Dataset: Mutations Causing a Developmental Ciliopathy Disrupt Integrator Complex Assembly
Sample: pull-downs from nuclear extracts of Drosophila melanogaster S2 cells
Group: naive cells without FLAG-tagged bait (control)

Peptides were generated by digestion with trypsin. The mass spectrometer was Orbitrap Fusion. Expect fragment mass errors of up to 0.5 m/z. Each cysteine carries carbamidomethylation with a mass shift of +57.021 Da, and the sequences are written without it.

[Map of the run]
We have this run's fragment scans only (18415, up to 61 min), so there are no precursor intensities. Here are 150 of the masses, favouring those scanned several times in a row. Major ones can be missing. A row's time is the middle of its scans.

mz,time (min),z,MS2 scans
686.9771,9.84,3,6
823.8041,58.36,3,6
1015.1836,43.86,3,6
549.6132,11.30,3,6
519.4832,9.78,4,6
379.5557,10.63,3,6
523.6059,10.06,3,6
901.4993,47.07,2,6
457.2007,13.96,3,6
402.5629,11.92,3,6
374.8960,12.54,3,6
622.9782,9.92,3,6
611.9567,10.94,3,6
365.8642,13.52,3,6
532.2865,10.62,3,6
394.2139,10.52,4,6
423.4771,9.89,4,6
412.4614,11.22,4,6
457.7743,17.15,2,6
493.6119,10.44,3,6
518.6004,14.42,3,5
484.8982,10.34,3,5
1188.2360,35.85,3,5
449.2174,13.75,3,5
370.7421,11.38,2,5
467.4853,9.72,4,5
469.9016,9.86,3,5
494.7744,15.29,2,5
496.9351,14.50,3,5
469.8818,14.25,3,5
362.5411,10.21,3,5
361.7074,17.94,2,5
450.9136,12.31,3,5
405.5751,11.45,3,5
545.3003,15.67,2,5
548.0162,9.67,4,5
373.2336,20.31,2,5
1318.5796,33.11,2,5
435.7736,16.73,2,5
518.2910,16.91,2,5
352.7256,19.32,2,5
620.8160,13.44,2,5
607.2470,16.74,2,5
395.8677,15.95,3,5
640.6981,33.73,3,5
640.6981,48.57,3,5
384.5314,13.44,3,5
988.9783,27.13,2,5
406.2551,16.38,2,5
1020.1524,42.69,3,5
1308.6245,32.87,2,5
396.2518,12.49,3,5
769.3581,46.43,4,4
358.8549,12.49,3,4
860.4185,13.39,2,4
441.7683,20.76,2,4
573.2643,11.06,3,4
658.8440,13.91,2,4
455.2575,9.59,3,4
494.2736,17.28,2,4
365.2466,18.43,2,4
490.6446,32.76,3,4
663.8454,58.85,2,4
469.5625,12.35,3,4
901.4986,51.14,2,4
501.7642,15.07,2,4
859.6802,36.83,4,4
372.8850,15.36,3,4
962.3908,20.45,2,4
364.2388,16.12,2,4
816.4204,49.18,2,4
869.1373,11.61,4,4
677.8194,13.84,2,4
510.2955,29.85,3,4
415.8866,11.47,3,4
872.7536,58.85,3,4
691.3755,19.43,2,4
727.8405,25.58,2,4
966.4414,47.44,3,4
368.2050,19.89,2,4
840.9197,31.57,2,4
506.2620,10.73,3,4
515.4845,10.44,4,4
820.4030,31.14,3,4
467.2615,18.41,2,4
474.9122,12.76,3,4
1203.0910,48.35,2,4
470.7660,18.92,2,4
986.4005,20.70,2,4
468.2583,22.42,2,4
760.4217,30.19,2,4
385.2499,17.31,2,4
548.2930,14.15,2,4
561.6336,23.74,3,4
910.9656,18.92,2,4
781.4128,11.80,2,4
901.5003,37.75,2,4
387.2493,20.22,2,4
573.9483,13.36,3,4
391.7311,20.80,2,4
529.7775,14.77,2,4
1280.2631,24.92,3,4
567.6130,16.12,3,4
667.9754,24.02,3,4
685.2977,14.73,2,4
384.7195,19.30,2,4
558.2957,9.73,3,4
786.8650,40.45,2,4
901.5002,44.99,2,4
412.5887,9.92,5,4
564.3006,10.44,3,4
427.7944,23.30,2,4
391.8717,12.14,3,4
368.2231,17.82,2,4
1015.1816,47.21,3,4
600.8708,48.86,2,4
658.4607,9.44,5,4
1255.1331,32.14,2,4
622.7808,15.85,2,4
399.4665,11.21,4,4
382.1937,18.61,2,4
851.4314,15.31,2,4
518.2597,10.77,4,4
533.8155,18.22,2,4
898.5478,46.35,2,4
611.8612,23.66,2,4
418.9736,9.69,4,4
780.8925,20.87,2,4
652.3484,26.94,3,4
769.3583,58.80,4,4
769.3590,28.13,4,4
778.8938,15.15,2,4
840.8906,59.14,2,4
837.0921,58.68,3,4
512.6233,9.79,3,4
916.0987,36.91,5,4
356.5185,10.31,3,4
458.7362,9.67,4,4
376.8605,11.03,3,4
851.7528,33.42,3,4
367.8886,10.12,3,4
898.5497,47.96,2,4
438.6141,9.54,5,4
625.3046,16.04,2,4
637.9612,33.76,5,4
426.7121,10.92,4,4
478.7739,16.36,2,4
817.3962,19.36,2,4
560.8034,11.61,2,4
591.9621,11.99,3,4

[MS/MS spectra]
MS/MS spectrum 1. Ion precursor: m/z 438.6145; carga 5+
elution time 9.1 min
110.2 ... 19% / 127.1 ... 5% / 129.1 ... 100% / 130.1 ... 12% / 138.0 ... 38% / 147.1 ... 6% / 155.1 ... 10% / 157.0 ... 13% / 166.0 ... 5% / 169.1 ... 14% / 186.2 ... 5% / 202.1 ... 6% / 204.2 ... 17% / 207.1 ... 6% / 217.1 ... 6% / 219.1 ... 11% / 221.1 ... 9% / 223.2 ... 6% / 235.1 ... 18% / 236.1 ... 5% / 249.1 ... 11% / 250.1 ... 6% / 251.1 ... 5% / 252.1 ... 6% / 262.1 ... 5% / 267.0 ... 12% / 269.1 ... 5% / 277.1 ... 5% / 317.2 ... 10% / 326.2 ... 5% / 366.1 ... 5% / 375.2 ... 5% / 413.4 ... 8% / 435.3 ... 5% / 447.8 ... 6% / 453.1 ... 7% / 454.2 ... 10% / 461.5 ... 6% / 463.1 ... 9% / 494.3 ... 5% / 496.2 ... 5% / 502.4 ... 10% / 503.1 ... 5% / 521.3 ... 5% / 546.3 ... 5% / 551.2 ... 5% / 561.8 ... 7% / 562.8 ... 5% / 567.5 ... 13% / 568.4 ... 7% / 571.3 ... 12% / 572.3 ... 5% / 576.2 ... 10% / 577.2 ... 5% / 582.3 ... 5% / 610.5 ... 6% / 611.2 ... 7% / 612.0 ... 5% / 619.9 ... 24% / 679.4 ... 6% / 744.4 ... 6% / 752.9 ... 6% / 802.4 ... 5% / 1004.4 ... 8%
Top hit: GVAM[+15.9949]NPVEHPHGGGNHQHIGK (99%)
Assigned peaks: 110.2 Imm-H | 129.1 a2+ or y1-H2O+ | 147.1 y1+ | 157.0 b2+ | 204.2 y2+ | 317.2 y3+ | 375.2 b4+ | 454.2 y4+ | 502.4 y14+++ or y10++ | 567.5 y16+++ | 571.3 y11++ | 582.3 y5+ | 619.9 y12++ | 752.9 y14++ | 802.4 y15++ | 1004.4 y10+

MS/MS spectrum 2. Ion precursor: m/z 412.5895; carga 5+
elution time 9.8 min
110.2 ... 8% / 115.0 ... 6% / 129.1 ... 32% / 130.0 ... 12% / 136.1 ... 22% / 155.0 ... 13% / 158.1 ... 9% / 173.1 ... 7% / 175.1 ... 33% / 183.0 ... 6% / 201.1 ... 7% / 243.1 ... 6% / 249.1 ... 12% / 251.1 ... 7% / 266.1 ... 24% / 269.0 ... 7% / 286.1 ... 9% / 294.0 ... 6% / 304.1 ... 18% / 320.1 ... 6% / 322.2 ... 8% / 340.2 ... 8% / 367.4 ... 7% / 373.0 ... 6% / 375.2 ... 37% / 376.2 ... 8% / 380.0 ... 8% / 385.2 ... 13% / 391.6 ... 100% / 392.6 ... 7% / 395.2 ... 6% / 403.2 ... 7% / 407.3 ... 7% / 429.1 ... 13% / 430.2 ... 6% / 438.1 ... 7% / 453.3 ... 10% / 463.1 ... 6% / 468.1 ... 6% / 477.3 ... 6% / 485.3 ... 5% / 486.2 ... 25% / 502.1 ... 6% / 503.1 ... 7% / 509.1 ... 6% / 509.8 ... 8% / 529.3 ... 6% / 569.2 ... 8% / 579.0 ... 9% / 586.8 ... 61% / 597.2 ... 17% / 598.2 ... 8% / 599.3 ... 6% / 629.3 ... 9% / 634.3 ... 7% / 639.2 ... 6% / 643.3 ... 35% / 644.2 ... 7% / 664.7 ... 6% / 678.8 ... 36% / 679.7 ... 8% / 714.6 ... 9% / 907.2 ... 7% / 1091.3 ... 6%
Top hit: HQHMHDRDDLAAEQAER (99%)
Assigned peaks: 158.1 y1-NH3+ | 175.1 y1+ | 249.1 b2-NH3+ | 266.1 b2+ | 286.1 y2-H2O+ | 304.1 y2+ | 375.2 y3+ | 376.2 y3+ isotope | 385.2 b3-H2O+ | 391.6 b9+++ | 403.2 b3+ | 453.3 b11+++ | 485.3 y4-H2O+ | 486.2 y4-NH3+ | 529.3 b8++ | 586.8 b9++ | 643.3 b10++ | 678.8 b11++ | 714.6 b12++

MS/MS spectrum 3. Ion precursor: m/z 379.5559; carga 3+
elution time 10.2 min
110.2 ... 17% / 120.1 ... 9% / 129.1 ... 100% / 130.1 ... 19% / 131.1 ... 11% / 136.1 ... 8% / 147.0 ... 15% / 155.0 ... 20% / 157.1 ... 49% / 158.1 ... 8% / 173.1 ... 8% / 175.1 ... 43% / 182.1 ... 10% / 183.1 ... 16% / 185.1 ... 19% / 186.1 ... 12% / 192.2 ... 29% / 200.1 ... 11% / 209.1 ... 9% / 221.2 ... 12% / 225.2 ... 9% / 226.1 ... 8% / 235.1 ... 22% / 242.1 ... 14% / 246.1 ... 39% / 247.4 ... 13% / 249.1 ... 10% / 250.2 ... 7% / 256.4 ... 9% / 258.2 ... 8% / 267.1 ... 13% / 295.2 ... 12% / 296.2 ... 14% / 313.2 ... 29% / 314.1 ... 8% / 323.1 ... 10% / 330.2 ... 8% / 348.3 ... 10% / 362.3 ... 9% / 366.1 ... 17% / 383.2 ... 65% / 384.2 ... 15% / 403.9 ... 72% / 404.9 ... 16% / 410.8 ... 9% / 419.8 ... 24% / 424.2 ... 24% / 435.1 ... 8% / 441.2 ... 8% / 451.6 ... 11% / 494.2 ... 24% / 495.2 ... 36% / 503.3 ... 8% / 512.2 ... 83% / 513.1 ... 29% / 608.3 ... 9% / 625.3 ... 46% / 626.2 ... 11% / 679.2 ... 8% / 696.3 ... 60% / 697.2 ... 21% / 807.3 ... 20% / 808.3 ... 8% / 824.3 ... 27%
Top hit: KALQALEHAR (99%)
Assigned peaks: 157.1 b3++ or y1-H2O+ | 175.1 y1+ | 182.1 b2-H2O+ | 192.2 y3++ | 200.1 b2+ | 221.2 b4++ | 246.1 y2+ | 296.2 b3-NH3+ | 366.1 y3-NH3+ | 383.2 y3+ | 384.2 y3+ isotope | 424.2 b4-NH3+ | 441.2 b4+ | 494.2 y4-H2O+ or b5-H2O+ | 512.2 y4+ | 513.1 y4+ isotope | 608.3 y5-NH3+ or b6-NH3+ | 625.3 y5+ | 626.2 y5+ isotope | 696.3 y6+ | 697.2 y6+ isotope | 824.3 y7+

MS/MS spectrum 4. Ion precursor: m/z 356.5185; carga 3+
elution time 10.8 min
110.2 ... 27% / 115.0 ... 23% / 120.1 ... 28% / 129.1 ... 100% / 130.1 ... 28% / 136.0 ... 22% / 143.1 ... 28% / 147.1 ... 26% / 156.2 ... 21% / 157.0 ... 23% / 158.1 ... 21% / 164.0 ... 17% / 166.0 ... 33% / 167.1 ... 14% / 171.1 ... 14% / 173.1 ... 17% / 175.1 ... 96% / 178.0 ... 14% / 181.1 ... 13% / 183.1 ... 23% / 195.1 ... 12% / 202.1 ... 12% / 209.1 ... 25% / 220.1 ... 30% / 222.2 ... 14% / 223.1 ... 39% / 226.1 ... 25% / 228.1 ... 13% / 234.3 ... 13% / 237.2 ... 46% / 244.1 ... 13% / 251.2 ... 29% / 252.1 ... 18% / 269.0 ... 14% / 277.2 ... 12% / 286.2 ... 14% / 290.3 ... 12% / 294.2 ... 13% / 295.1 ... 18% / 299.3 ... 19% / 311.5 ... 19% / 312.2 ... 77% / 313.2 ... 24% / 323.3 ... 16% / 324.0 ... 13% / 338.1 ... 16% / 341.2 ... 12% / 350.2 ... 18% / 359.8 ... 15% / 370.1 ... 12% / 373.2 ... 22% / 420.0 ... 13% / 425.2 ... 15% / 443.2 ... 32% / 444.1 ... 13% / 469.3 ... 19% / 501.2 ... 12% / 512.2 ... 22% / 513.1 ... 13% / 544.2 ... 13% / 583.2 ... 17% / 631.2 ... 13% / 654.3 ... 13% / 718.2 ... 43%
Top hit: VHISSTMHR (99%)
Assigned peaks: 175.1 y1+ | 209.1 a2+ | 237.2 b2+ | 295.1 y2-NH3+ | 312.2 y2+ | 350.2 b3+ | 359.8 y6++ | 425.2 y3-H2O+ | 443.2 y3+ | 444.1 y3+ isotope | 544.2 y4+ | 718.2 y6+

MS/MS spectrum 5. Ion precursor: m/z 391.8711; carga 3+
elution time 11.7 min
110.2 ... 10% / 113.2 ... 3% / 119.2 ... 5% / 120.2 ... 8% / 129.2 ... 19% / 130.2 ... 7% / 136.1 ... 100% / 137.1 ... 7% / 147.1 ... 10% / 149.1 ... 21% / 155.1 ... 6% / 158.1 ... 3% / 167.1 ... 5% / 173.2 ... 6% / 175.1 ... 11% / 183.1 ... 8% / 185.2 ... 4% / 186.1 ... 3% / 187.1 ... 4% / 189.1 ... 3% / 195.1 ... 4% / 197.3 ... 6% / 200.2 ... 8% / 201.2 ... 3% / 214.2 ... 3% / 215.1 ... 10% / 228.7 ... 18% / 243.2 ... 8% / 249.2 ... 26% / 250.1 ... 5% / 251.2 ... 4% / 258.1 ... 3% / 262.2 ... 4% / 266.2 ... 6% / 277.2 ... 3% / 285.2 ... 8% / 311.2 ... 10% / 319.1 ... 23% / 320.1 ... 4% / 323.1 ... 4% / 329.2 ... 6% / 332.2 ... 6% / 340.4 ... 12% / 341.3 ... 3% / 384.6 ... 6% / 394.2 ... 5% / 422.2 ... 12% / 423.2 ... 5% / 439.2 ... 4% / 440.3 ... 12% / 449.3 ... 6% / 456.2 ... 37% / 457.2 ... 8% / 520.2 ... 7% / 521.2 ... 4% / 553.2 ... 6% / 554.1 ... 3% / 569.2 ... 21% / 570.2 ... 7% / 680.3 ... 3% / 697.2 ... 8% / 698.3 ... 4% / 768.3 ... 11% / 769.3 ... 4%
Top hit: YLEAQIHGSR (99%)
Assigned peaks: 136.1 Imm-Y | 158.1 y1-NH3+ | 175.1 y1+ | 228.7 y4++ | 249.2 a2+ | 262.2 y2+ | 277.2 b2+ | 285.2 y5++ | 319.1 y3+ | 439.2 y4-NH3+ | 440.3 y8-H2O++ | 456.2 y4+ | 457.2 y4+ isotope | 569.2 y5+ | 570.2 y5+ isotope | 697.2 y6+ | 698.3 y6+ isotope | 768.3 y7+ | 769.3 y7+ isotope

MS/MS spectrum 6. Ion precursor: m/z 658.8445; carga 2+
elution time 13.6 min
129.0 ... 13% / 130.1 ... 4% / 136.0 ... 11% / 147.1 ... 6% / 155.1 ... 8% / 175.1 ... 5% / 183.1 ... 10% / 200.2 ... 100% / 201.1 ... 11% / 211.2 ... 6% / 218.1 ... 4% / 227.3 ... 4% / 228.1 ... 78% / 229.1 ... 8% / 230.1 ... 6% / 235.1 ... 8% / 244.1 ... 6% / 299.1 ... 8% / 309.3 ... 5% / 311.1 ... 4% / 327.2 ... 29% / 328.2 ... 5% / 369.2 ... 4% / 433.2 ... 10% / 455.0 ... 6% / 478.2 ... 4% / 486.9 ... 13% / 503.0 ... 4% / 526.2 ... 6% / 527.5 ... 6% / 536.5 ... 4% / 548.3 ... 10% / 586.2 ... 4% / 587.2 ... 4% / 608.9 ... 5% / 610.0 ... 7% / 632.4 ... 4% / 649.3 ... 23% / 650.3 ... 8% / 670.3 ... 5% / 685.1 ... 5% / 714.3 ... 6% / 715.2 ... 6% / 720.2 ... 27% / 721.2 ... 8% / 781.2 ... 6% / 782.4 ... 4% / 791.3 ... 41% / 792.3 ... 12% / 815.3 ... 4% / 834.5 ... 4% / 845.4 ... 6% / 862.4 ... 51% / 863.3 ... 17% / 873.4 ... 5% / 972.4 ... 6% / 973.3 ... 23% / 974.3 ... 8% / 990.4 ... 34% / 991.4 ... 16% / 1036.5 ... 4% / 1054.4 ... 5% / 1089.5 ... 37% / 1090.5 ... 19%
Top hit: NIVQAAATDNTAK (99%)
Assigned peaks: 129.0 y1-H2O+ | 147.1 y1+ | 200.2 a2+ | 211.2 b2-NH3+ | 218.1 y2+ | 228.1 b2+ | 299.1 a3+ | 309.3 b3-H2O+ | 327.2 b3+ | 433.2 y4+ | 486.9 y10-H2O++ | 526.2 b5+ | 548.3 y5+ | 649.3 y6+ | 720.2 y7+ | 721.2 y7+ isotope | 791.3 y8+ | 792.3 y8+ isotope | 845.4 y9-NH3+ | 862.4 y9+ | 863.3 y9+ isotope | 972.4 y10-H2O+ | 973.3 y10-NH3+ | 974.3 y10-NH3+ isotope | 990.4 y10+ | 991.4 y10+ isotope | 1089.5 y11+ | 1090.5 y11+ isotope

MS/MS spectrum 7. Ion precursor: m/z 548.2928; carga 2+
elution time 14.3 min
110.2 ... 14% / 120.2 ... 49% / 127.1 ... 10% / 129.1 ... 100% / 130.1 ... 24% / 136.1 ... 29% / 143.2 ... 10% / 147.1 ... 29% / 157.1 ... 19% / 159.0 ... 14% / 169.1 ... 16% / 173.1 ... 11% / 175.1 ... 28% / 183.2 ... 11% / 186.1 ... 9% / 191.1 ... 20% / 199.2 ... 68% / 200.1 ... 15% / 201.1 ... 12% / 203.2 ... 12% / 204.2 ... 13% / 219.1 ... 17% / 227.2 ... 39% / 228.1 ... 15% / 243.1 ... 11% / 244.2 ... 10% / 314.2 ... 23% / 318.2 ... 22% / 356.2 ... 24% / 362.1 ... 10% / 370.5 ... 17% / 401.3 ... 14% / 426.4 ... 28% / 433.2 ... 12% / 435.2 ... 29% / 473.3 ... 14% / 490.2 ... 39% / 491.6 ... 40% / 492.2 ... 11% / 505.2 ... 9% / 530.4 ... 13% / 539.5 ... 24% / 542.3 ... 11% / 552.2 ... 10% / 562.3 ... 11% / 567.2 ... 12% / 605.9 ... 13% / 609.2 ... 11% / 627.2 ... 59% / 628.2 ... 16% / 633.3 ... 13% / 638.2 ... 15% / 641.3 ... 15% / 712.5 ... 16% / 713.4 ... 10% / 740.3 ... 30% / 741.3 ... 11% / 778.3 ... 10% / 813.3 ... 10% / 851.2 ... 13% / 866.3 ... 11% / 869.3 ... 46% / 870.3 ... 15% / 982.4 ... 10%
Top hit: LLELHGDGGGK (99%)
Assigned peaks: 129.1 y1-H2O+ | 147.1 y1+ | 186.1 y2-H2O+ | 199.2 a2+ | 204.2 y2+ | 227.2 b2+ | 243.1 y3-H2O+ | 314.2 y7++ | 318.2 y4+ | 356.2 b3+ | 433.2 y5+ | 435.2 y9++ | 490.2 y6+ | 491.6 y10++ | 539.5 prec-H2O++ | 627.2 y7+ | 628.2 y7+ isotope | 740.3 y8+ | 741.3 y8+ isotope | 778.3 b7+ | 869.3 y9+ | 870.3 y9+ isotope | 982.4 y10+

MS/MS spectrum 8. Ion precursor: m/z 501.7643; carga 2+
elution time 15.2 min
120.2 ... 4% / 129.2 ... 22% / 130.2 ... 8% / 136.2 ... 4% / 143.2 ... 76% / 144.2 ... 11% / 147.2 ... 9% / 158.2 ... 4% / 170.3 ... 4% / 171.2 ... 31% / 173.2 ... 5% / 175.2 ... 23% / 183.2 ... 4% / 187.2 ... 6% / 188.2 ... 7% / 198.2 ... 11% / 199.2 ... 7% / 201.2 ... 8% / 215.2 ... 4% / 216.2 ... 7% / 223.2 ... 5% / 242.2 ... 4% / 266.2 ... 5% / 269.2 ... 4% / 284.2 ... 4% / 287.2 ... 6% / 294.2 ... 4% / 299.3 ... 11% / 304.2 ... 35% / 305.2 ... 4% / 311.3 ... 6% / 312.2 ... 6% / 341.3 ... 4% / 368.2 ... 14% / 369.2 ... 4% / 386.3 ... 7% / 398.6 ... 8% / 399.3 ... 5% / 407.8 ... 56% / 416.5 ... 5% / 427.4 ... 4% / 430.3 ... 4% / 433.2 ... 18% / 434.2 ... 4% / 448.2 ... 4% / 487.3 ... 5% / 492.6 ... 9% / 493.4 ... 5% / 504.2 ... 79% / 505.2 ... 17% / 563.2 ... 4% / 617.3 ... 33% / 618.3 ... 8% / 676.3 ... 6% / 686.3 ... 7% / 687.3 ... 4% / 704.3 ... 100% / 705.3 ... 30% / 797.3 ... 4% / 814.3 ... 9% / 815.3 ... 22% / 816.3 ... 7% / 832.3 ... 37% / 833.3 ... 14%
Top hit: GLQSIAEER (99%)
Assigned peaks: 143.2 a2+ | 158.2 y1-NH3+ | 171.2 b2+ | 175.2 y1+ | 287.2 y2-NH3+ | 299.3 b3+ | 304.2 y2+ | 368.2 b4-H2O+ | 386.3 b4+ | 433.2 y3+ | 434.2 y3+ isotope | 487.3 y4-NH3+ | 492.6 prec-H2O++ | 504.2 y4+ | 505.2 y4+ isotope | 617.3 y5+ | 618.3 y5+ isotope | 686.3 y6-H2O+ | 704.3 y6+ | 705.3 y6+ isotope | 814.3 y7-H2O+ | 815.3 y7-NH3+ | 816.3 y7-NH3+ isotope | 832.3 y7+ | 833.3 y7+ isotope

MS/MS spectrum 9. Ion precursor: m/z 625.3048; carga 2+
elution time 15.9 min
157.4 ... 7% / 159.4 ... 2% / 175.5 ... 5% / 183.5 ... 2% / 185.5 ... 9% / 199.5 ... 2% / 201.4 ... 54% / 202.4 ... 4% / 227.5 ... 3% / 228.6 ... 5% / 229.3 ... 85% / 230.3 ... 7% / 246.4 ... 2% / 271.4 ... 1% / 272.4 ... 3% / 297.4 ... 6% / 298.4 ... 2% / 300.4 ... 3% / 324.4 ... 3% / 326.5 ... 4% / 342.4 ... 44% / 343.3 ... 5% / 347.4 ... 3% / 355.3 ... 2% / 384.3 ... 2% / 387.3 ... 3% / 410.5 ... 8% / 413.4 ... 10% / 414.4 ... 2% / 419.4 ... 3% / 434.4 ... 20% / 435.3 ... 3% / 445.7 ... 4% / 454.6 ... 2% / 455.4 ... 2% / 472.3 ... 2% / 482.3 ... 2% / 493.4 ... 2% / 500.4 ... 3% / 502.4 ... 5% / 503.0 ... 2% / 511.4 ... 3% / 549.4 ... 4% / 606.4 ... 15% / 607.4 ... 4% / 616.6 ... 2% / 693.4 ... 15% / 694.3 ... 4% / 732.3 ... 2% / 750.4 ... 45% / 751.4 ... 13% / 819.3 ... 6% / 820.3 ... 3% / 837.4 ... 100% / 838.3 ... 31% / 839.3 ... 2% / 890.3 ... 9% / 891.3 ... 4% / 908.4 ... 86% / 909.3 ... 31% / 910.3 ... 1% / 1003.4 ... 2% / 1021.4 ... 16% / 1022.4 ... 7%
Top hit: DLLASGSGDSTAR (99%)
Assigned peaks: 201.4 a2+ | 229.3 b2+ | 324.4 b3-H2O+ | 342.4 b3+ | 413.4 b4+ | 414.4 b4+ isotope | 419.4 y9++ | 434.4 y4+ | 435.3 y4+ isotope | 500.4 b5+ | 511.4 y11++ | 549.4 y5+ | 606.4 y6+ | 607.4 y6+ isotope | 693.4 y7+ | 694.3 y7+ isotope | 750.4 y8+ | 751.4 y8+ isotope | 819.3 y9-H2O+ | 837.4 y9+ | 838.3 y9+ isotope | 890.3 y10-H2O+ | 891.3 y10-H2O+ isotope | 908.4 y10+ | 909.3 y10+ isotope | 1021.4 y11+ | 1022.4 y11+ isotope

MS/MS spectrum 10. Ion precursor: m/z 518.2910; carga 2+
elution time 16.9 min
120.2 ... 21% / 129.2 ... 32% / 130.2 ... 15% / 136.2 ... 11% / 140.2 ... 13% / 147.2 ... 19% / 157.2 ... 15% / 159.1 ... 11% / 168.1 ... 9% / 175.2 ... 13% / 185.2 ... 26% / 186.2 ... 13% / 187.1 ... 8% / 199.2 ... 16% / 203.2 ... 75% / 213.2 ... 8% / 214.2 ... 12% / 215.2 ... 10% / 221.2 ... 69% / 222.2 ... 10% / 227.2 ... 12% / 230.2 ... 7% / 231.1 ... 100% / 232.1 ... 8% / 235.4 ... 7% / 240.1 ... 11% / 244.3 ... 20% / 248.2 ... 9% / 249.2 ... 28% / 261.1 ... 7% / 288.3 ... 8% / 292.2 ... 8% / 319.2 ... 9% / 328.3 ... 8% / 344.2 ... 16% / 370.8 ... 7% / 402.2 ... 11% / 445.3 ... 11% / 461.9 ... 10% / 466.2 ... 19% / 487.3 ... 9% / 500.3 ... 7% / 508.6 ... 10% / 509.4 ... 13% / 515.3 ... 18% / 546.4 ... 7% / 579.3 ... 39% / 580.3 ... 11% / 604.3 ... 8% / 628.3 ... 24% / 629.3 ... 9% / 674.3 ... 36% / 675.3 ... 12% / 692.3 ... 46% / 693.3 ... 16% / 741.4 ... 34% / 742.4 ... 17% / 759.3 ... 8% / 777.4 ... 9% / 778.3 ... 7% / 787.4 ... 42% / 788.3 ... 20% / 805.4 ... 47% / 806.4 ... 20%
Top hit: TEIIIM[+15.9949]ATK (99%)
Assigned peaks: 129.2 y1-H2O+ | 147.2 y1+ | 203.2 a2+ | 213.2 b2-H2O+ | 230.2 y2-H2O+ | 231.1 b2+ | 248.2 y2+ | 319.2 y3+ | 344.2 b3+ | 466.2 y4+ | 509.4 prec-H2O++ | 579.3 y5+ | 580.3 y5+ isotope | 692.3 y6+ | 693.3 y6+ isotope | 805.4 y7+ | 806.4 y7+ isotope

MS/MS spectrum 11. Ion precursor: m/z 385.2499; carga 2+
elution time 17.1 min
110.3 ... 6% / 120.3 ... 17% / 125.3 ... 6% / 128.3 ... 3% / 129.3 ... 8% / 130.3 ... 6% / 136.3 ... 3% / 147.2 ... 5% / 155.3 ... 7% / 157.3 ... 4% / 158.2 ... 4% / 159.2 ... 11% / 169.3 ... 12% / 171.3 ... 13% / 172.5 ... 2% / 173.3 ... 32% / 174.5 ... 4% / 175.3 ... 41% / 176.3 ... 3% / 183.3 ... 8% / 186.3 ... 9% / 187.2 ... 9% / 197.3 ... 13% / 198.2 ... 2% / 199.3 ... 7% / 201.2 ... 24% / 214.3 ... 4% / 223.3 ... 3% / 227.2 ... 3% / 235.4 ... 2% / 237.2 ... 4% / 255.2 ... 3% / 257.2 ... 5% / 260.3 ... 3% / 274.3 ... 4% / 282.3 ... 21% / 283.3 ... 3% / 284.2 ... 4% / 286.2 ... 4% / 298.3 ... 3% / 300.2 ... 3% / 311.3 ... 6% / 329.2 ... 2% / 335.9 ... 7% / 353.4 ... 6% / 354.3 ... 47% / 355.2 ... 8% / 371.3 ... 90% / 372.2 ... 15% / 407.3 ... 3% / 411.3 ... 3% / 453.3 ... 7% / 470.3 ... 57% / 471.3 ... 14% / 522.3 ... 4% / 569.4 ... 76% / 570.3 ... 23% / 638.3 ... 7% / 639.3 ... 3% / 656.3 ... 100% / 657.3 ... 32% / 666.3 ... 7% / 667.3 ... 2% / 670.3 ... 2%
Top hit: LSVVPVR (99%)
Assigned peaks: 173.3 a2+ | 175.3 y1+ | 183.3 b2-H2O+ | 201.2 b2+ | 274.3 y2+ | 282.3 b3-H2O+ | 300.2 b3+ | 371.3 y3+ | 372.2 y3+ isotope | 453.3 y4-NH3+ | 470.3 y4+ | 471.3 y4+ isotope | 569.4 y5+ | 570.3 y5+ isotope | 638.3 y6-H2O+ | 656.3 y6+ | 657.3 y6+ isotope

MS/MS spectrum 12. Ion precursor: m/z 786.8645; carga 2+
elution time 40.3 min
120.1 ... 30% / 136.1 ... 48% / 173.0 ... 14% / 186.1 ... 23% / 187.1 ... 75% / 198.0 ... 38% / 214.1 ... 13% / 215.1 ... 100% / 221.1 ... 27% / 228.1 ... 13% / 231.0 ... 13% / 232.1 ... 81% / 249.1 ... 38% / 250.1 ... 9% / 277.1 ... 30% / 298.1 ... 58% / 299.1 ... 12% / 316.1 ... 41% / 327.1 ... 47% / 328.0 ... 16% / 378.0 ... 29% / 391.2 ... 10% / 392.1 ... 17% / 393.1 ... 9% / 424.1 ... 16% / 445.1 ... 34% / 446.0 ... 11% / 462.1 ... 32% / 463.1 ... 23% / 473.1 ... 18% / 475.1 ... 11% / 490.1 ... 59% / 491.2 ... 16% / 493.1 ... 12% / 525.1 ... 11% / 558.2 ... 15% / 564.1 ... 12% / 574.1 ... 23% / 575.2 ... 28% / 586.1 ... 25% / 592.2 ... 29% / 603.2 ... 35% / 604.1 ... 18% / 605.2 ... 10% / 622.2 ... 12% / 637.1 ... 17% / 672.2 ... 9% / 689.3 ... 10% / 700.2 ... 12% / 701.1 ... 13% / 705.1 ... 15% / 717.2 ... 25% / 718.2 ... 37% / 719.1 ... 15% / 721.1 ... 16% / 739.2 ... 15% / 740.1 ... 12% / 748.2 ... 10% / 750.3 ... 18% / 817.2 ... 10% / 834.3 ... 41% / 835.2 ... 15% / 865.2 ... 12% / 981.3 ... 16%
Top hit: DVTFEFPDNYLNV (99%)
Assigned peaks: 120.1 Imm-F | 136.1 Imm-Y | 187.1 a2+ | 214.1 y2-H2O+ | 215.1 b2+ | 232.1 y2+ | 298.1 b3-H2O+ | 316.1 b3+ | 327.1 y3-H2O+ | 445.1 b4-H2O+ | 446.0 b4-H2O+ isotope | 463.1 b4+ | 490.1 y4-H2O+ | 574.1 b5-H2O+ | 592.2 b5+ | 622.2 y5+ | 739.2 b6+ | 834.3 y7+ | 835.2 y7+ isotope | 981.3 y8+

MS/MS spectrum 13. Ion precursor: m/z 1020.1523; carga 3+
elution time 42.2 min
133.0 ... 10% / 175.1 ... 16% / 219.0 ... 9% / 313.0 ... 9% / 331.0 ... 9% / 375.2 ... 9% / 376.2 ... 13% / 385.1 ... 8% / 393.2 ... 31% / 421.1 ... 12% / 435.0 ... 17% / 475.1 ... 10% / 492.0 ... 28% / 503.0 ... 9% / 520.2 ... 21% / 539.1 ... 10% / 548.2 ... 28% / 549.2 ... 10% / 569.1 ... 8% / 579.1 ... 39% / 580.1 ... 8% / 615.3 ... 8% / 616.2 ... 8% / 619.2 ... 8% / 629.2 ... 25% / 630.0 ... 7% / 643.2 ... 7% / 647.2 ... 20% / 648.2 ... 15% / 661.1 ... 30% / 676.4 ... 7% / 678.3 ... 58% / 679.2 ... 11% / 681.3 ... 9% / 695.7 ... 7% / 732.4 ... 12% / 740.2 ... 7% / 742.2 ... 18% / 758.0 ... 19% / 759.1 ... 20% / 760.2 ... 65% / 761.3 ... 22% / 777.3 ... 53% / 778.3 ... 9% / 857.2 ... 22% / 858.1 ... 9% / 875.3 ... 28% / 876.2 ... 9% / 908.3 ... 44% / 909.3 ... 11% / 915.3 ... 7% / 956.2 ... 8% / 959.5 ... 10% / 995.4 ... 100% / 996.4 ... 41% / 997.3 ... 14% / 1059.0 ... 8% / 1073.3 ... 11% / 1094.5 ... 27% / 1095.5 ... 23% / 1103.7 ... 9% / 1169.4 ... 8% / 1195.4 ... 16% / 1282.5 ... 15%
Top hit: IGDYVLVDPSAEEEVCSTVSMVVSVSMR (99%)
Assigned peaks: 175.1 y1+ | 393.2 y3+ | 421.1 a4+ | 475.1 y4-NH3+ | 492.0 y4+ | 520.2 a5+ | 548.2 b5+ | 549.2 b5+ isotope | 579.1 y5+ | 580.1 y5+ isotope | 643.2 b6-H2O+ | 661.1 b6+ | 678.3 y6+ | 679.2 y6+ isotope | 742.2 b7-H2O+ | 759.1 b14++ | 760.2 b7+ | 761.3 b7+ isotope | 777.3 y7+ | 778.3 y7+ isotope | 857.2 b8-H2O+ | 858.1 b8-H2O+ isotope | 875.3 b8+ | 876.2 b8+ isotope | 908.3 y8+ | 909.3 y8+ isotope | 995.4 y9+ | 996.4 y9+ isotope | 1094.5 y10+ | 1095.5 y10+ isotope | 1195.4 y11+ | 1282.5 y12+

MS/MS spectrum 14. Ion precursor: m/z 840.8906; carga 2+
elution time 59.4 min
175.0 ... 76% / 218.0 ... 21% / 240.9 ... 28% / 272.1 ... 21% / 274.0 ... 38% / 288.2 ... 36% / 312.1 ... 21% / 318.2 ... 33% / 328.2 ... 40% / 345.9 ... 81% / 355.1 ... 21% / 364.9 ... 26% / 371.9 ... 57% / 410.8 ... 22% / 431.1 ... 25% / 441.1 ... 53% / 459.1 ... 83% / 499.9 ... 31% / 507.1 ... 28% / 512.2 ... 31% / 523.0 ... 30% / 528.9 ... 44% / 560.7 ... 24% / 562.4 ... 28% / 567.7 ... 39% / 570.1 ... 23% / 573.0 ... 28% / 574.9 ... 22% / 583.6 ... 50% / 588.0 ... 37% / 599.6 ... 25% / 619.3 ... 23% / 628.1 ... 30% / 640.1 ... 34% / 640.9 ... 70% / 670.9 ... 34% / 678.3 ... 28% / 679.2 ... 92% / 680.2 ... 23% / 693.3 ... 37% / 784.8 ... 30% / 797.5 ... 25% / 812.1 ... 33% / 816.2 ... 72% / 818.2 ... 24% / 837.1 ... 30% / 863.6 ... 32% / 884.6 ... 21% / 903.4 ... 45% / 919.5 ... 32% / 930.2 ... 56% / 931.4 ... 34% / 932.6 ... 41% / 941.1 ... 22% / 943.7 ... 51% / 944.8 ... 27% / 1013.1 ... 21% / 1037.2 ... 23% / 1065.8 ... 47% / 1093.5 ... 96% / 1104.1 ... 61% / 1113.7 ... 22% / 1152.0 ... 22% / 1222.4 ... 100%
Top hit: [+42.0106]-TDSLEYNDINAEVR (99%)
Assigned peaks: 175.0 y1+ | 240.9 b2-H2O+ | 274.0 y2+ | 345.9 b3+ | 431.1 a4+ | 459.1 b4+ | 570.1 y5-H2O+ or b5-H2O+ | 588.0 b5+ or y5+ | 816.2 y7+ | 930.2 y8+ | 1222.4 y10+

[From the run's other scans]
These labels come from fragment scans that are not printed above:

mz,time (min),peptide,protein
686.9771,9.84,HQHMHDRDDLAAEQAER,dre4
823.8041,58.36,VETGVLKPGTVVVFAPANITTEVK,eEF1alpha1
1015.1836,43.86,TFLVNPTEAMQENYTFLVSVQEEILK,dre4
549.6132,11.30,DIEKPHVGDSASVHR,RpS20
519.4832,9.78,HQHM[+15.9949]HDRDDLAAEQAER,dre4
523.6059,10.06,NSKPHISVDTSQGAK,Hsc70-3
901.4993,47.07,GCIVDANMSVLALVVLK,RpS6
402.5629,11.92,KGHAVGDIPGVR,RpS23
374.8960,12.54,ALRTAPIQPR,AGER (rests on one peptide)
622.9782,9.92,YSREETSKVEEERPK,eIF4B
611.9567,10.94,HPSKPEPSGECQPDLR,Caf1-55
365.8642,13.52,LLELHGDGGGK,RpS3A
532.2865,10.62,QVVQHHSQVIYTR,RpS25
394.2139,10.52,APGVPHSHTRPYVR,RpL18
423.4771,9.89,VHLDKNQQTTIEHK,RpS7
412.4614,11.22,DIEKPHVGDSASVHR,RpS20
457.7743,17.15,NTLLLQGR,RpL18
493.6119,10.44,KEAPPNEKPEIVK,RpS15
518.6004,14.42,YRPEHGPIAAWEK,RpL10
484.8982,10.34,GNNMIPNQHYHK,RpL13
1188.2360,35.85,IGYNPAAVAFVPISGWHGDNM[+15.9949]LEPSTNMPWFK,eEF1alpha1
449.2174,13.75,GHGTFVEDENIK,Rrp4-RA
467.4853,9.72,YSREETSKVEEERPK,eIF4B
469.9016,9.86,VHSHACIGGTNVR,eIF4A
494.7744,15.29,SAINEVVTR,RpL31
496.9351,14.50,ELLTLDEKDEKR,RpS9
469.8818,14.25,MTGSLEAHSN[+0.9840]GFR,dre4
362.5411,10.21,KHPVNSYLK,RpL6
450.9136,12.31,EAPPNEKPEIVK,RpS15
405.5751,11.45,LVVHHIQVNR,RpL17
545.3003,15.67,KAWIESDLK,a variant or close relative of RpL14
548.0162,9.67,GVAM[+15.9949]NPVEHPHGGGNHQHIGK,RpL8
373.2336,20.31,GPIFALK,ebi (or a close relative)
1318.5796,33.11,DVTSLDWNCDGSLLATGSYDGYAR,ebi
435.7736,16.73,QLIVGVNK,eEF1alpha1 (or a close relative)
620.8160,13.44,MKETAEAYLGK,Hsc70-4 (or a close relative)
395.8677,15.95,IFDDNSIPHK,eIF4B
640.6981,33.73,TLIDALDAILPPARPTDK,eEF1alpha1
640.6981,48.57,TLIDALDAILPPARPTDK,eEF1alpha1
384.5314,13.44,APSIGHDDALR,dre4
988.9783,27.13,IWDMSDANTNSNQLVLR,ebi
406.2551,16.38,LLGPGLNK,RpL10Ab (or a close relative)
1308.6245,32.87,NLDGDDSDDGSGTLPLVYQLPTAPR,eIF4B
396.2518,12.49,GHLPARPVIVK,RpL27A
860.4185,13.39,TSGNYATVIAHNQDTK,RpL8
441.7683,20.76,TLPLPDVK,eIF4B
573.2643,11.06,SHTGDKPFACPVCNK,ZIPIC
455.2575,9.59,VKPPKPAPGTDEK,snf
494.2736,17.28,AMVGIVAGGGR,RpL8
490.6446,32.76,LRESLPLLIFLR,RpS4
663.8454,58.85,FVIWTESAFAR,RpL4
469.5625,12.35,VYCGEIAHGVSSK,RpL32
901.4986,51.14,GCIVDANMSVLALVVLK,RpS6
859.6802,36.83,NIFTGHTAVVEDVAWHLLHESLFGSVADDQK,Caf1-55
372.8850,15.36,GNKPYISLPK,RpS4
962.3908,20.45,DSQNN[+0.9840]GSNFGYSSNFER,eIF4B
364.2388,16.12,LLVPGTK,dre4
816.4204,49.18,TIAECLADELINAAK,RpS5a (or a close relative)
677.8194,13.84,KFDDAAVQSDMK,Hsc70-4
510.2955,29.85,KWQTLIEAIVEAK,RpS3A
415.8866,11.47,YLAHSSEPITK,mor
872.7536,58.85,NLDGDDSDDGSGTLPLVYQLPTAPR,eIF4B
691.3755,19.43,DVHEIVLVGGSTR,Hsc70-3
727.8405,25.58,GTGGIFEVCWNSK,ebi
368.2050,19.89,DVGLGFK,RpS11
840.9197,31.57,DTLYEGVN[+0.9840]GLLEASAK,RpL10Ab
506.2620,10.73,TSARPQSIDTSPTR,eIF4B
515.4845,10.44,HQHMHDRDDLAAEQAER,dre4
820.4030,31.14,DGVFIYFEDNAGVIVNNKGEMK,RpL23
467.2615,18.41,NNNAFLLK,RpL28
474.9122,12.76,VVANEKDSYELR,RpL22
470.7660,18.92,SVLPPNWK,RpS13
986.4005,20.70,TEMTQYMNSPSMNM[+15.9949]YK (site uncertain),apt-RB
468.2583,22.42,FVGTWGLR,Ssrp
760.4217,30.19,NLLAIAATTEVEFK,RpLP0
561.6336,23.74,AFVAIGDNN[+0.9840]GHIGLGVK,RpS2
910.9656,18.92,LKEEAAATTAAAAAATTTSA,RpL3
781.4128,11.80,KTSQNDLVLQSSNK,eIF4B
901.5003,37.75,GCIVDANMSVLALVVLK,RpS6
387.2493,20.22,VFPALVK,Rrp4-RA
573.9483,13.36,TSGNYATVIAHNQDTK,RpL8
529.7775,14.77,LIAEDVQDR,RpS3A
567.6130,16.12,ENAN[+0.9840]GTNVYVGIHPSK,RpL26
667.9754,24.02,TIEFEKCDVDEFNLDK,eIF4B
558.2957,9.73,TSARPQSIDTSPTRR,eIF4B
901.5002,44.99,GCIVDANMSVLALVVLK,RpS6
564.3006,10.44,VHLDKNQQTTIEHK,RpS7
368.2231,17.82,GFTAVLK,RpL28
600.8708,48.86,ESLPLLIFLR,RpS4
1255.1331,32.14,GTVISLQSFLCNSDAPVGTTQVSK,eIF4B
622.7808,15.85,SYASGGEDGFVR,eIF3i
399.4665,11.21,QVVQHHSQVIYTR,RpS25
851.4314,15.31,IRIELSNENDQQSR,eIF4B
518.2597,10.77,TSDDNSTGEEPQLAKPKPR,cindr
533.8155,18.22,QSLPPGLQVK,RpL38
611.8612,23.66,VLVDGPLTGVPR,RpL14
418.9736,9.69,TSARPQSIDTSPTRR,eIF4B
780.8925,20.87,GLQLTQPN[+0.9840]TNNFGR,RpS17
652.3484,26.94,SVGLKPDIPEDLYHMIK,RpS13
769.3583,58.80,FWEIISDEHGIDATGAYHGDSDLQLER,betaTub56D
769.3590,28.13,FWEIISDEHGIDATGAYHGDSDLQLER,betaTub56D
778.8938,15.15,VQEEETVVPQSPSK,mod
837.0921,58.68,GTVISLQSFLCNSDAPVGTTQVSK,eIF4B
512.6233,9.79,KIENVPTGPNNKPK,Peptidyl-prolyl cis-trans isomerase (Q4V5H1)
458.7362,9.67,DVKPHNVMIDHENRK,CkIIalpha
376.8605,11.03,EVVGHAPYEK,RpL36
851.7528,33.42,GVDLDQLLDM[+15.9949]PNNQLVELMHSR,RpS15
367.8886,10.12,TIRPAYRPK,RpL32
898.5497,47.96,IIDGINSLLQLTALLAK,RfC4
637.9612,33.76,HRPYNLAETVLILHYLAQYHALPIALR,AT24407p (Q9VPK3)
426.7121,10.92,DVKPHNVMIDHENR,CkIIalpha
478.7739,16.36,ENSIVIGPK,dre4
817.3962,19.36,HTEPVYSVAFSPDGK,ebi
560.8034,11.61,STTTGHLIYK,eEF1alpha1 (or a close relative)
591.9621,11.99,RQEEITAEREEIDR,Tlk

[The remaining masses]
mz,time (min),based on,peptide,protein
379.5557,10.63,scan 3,KALQALEHAR,RpS19a
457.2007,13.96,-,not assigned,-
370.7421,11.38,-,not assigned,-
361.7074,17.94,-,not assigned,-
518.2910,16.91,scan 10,TEIIIM[+15.9949]ATK,RpS3
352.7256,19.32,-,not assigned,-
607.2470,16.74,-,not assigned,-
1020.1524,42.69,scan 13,IGDYVLVDPSAEEEVCSTVSMVVSVSMR,Rrp42
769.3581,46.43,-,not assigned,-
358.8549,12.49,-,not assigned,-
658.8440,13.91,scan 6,NIVQAAATDNTAK,row
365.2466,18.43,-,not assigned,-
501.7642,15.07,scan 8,GLQSIAEER,RpL15
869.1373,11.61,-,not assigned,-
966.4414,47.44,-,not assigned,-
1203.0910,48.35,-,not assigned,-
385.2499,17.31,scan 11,LSVVPVR,RpS2
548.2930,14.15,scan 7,LLELHGDGGGK,RpS3A
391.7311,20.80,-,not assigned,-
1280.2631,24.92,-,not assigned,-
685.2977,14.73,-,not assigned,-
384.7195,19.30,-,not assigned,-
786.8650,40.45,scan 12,DVTFEFPDNYLNV,RpS7
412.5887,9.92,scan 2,HQHMHDRDDLAAEQAER,dre4
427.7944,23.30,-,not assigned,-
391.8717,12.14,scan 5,YLEAQIHGSR,Ndf
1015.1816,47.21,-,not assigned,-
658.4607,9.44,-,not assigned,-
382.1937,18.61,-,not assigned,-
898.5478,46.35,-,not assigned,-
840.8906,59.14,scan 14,[+42.0106]-TDSLEYNDINAEVR,Ssrp
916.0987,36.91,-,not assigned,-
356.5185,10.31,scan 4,VHISSTMHR,eIF3m
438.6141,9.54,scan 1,GVAM[+15.9949]NPVEHPHGGGNHQHIGK,RpL8
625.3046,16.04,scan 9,DLLASGSGDSTAR,ebi (or a close relative)

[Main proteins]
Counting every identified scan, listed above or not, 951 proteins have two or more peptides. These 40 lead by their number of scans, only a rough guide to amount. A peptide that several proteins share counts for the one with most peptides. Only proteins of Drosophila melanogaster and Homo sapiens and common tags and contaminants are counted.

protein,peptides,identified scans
"Eukaryotic initiation factor 4B (eIF4B, Q7PLL3)",43,376
"FACT complex subunit spt16 (dre4, Q8IRG6)",65,266
"FACT complex subunit Ssrp1 (Ssrp, Q05344)",40,172
"Elongation factor 1-alpha 1 (eEF1alpha1, P08736)",19,122
"DNA topoisomerase 2 (Top2, P15348)",63,120
"Cytokine-like nuclear factor N-PAC (Ndf, Q8T079)",34,116
"F-box-like/WD repeat-containing protein ebi (ebi, Q95RJ9)",17,112
"SANT domain protein SMRTER (Smr, Q9U4I2)",52,90
"Tubulin beta-1 chain (betaTub56D, Q24560)",27,89
"Heat shock 70 kDa protein cognate 4 (Hsc70-4, P11147)",35,84
"SD08724p (cindr, Q7YU85)",35,78
"Endoplasmic reticulum chaperone BiP (Hsc70-3, P29844)",28,72
"Tubulin alpha-3 chain (alphaTub84D, P06605) (or a close relative)",22,72
"Small ribosomal subunit protein eS7 (RpS7, Q9VA91)",15,67
"RNA helicase (fs(1)Yb, A0A075BHV8)",40,65
"Actin-5C (Act5C, P10987)",16,65
"Small ribosomal subunit protein eS1 (RpS3A, P55830)",17,62
"Large ribosomal subunit protein eL8 (RpL7A, P46223)",17,61
"Replication factor C subunit 3 (RfC38, Q7KLW6)",25,55
"Large ribosomal subunit protein uL4 (RpL4, P09180)",18,55
"Large ribosomal subunit protein uL2 (RpL8, Q9V3G1)",12,53
"Small ribosomal subunit protein eS4 (RpS4, P41042)",15,52
"Chromatin assembly factor 1 p55 subunit (Caf1-55, Q24572)",20,51
"Large ribosomal subunit protein uL10 (RpLP0, P19889)",15,49
"Large ribosomal subunit protein uL1 (RpL10Ab, Q9VTP4)",15,49
"Casein kinase II subunit alpha (CkIIalpha, P08181)",18,48
"Small ribosomal subunit protein uS5 (RpS2, P31009)",14,48
"Eukaryotic translation initiation factor 4G1, isoform A (eIF4G1, O61380)",36,47
"Large ribosomal subunit protein uL3 (RpL3, O16797)",18,47
"Exosome complex component RRP40 (Rrp40, Q8IPX7)",16,47
"AT24407p (Dmel\CG31974, Q9VPK3)",16,46
"Exosome complex exonuclease RRP44 (Dis3-RA, I1WYH0)",34,45
"Eukaryotic translation initiation factor 3 subunit C (eIF3c, A1ZAX1)",33,45
"DNA-binding protein modulo (mod, P13469)",23,45
"Replication protein A 70 kDa DNA-binding subunit (RPA1, Q24492)",23,44
"Regulatory protein zeste (apt-RB, D3DMD0)",22,44
"40S ribosomal protein S15 (RpS15, Q7JZW2)",6,44
"non-specific serine/threonine protein kinase (msn, Q9W002)",31,43
"ATP-dependent RNA helicase p62 (Rm62, P19109)",27,43
"BcDNA.LD23634 (BcDNA.LD23634, Q9V3Y5)",27,43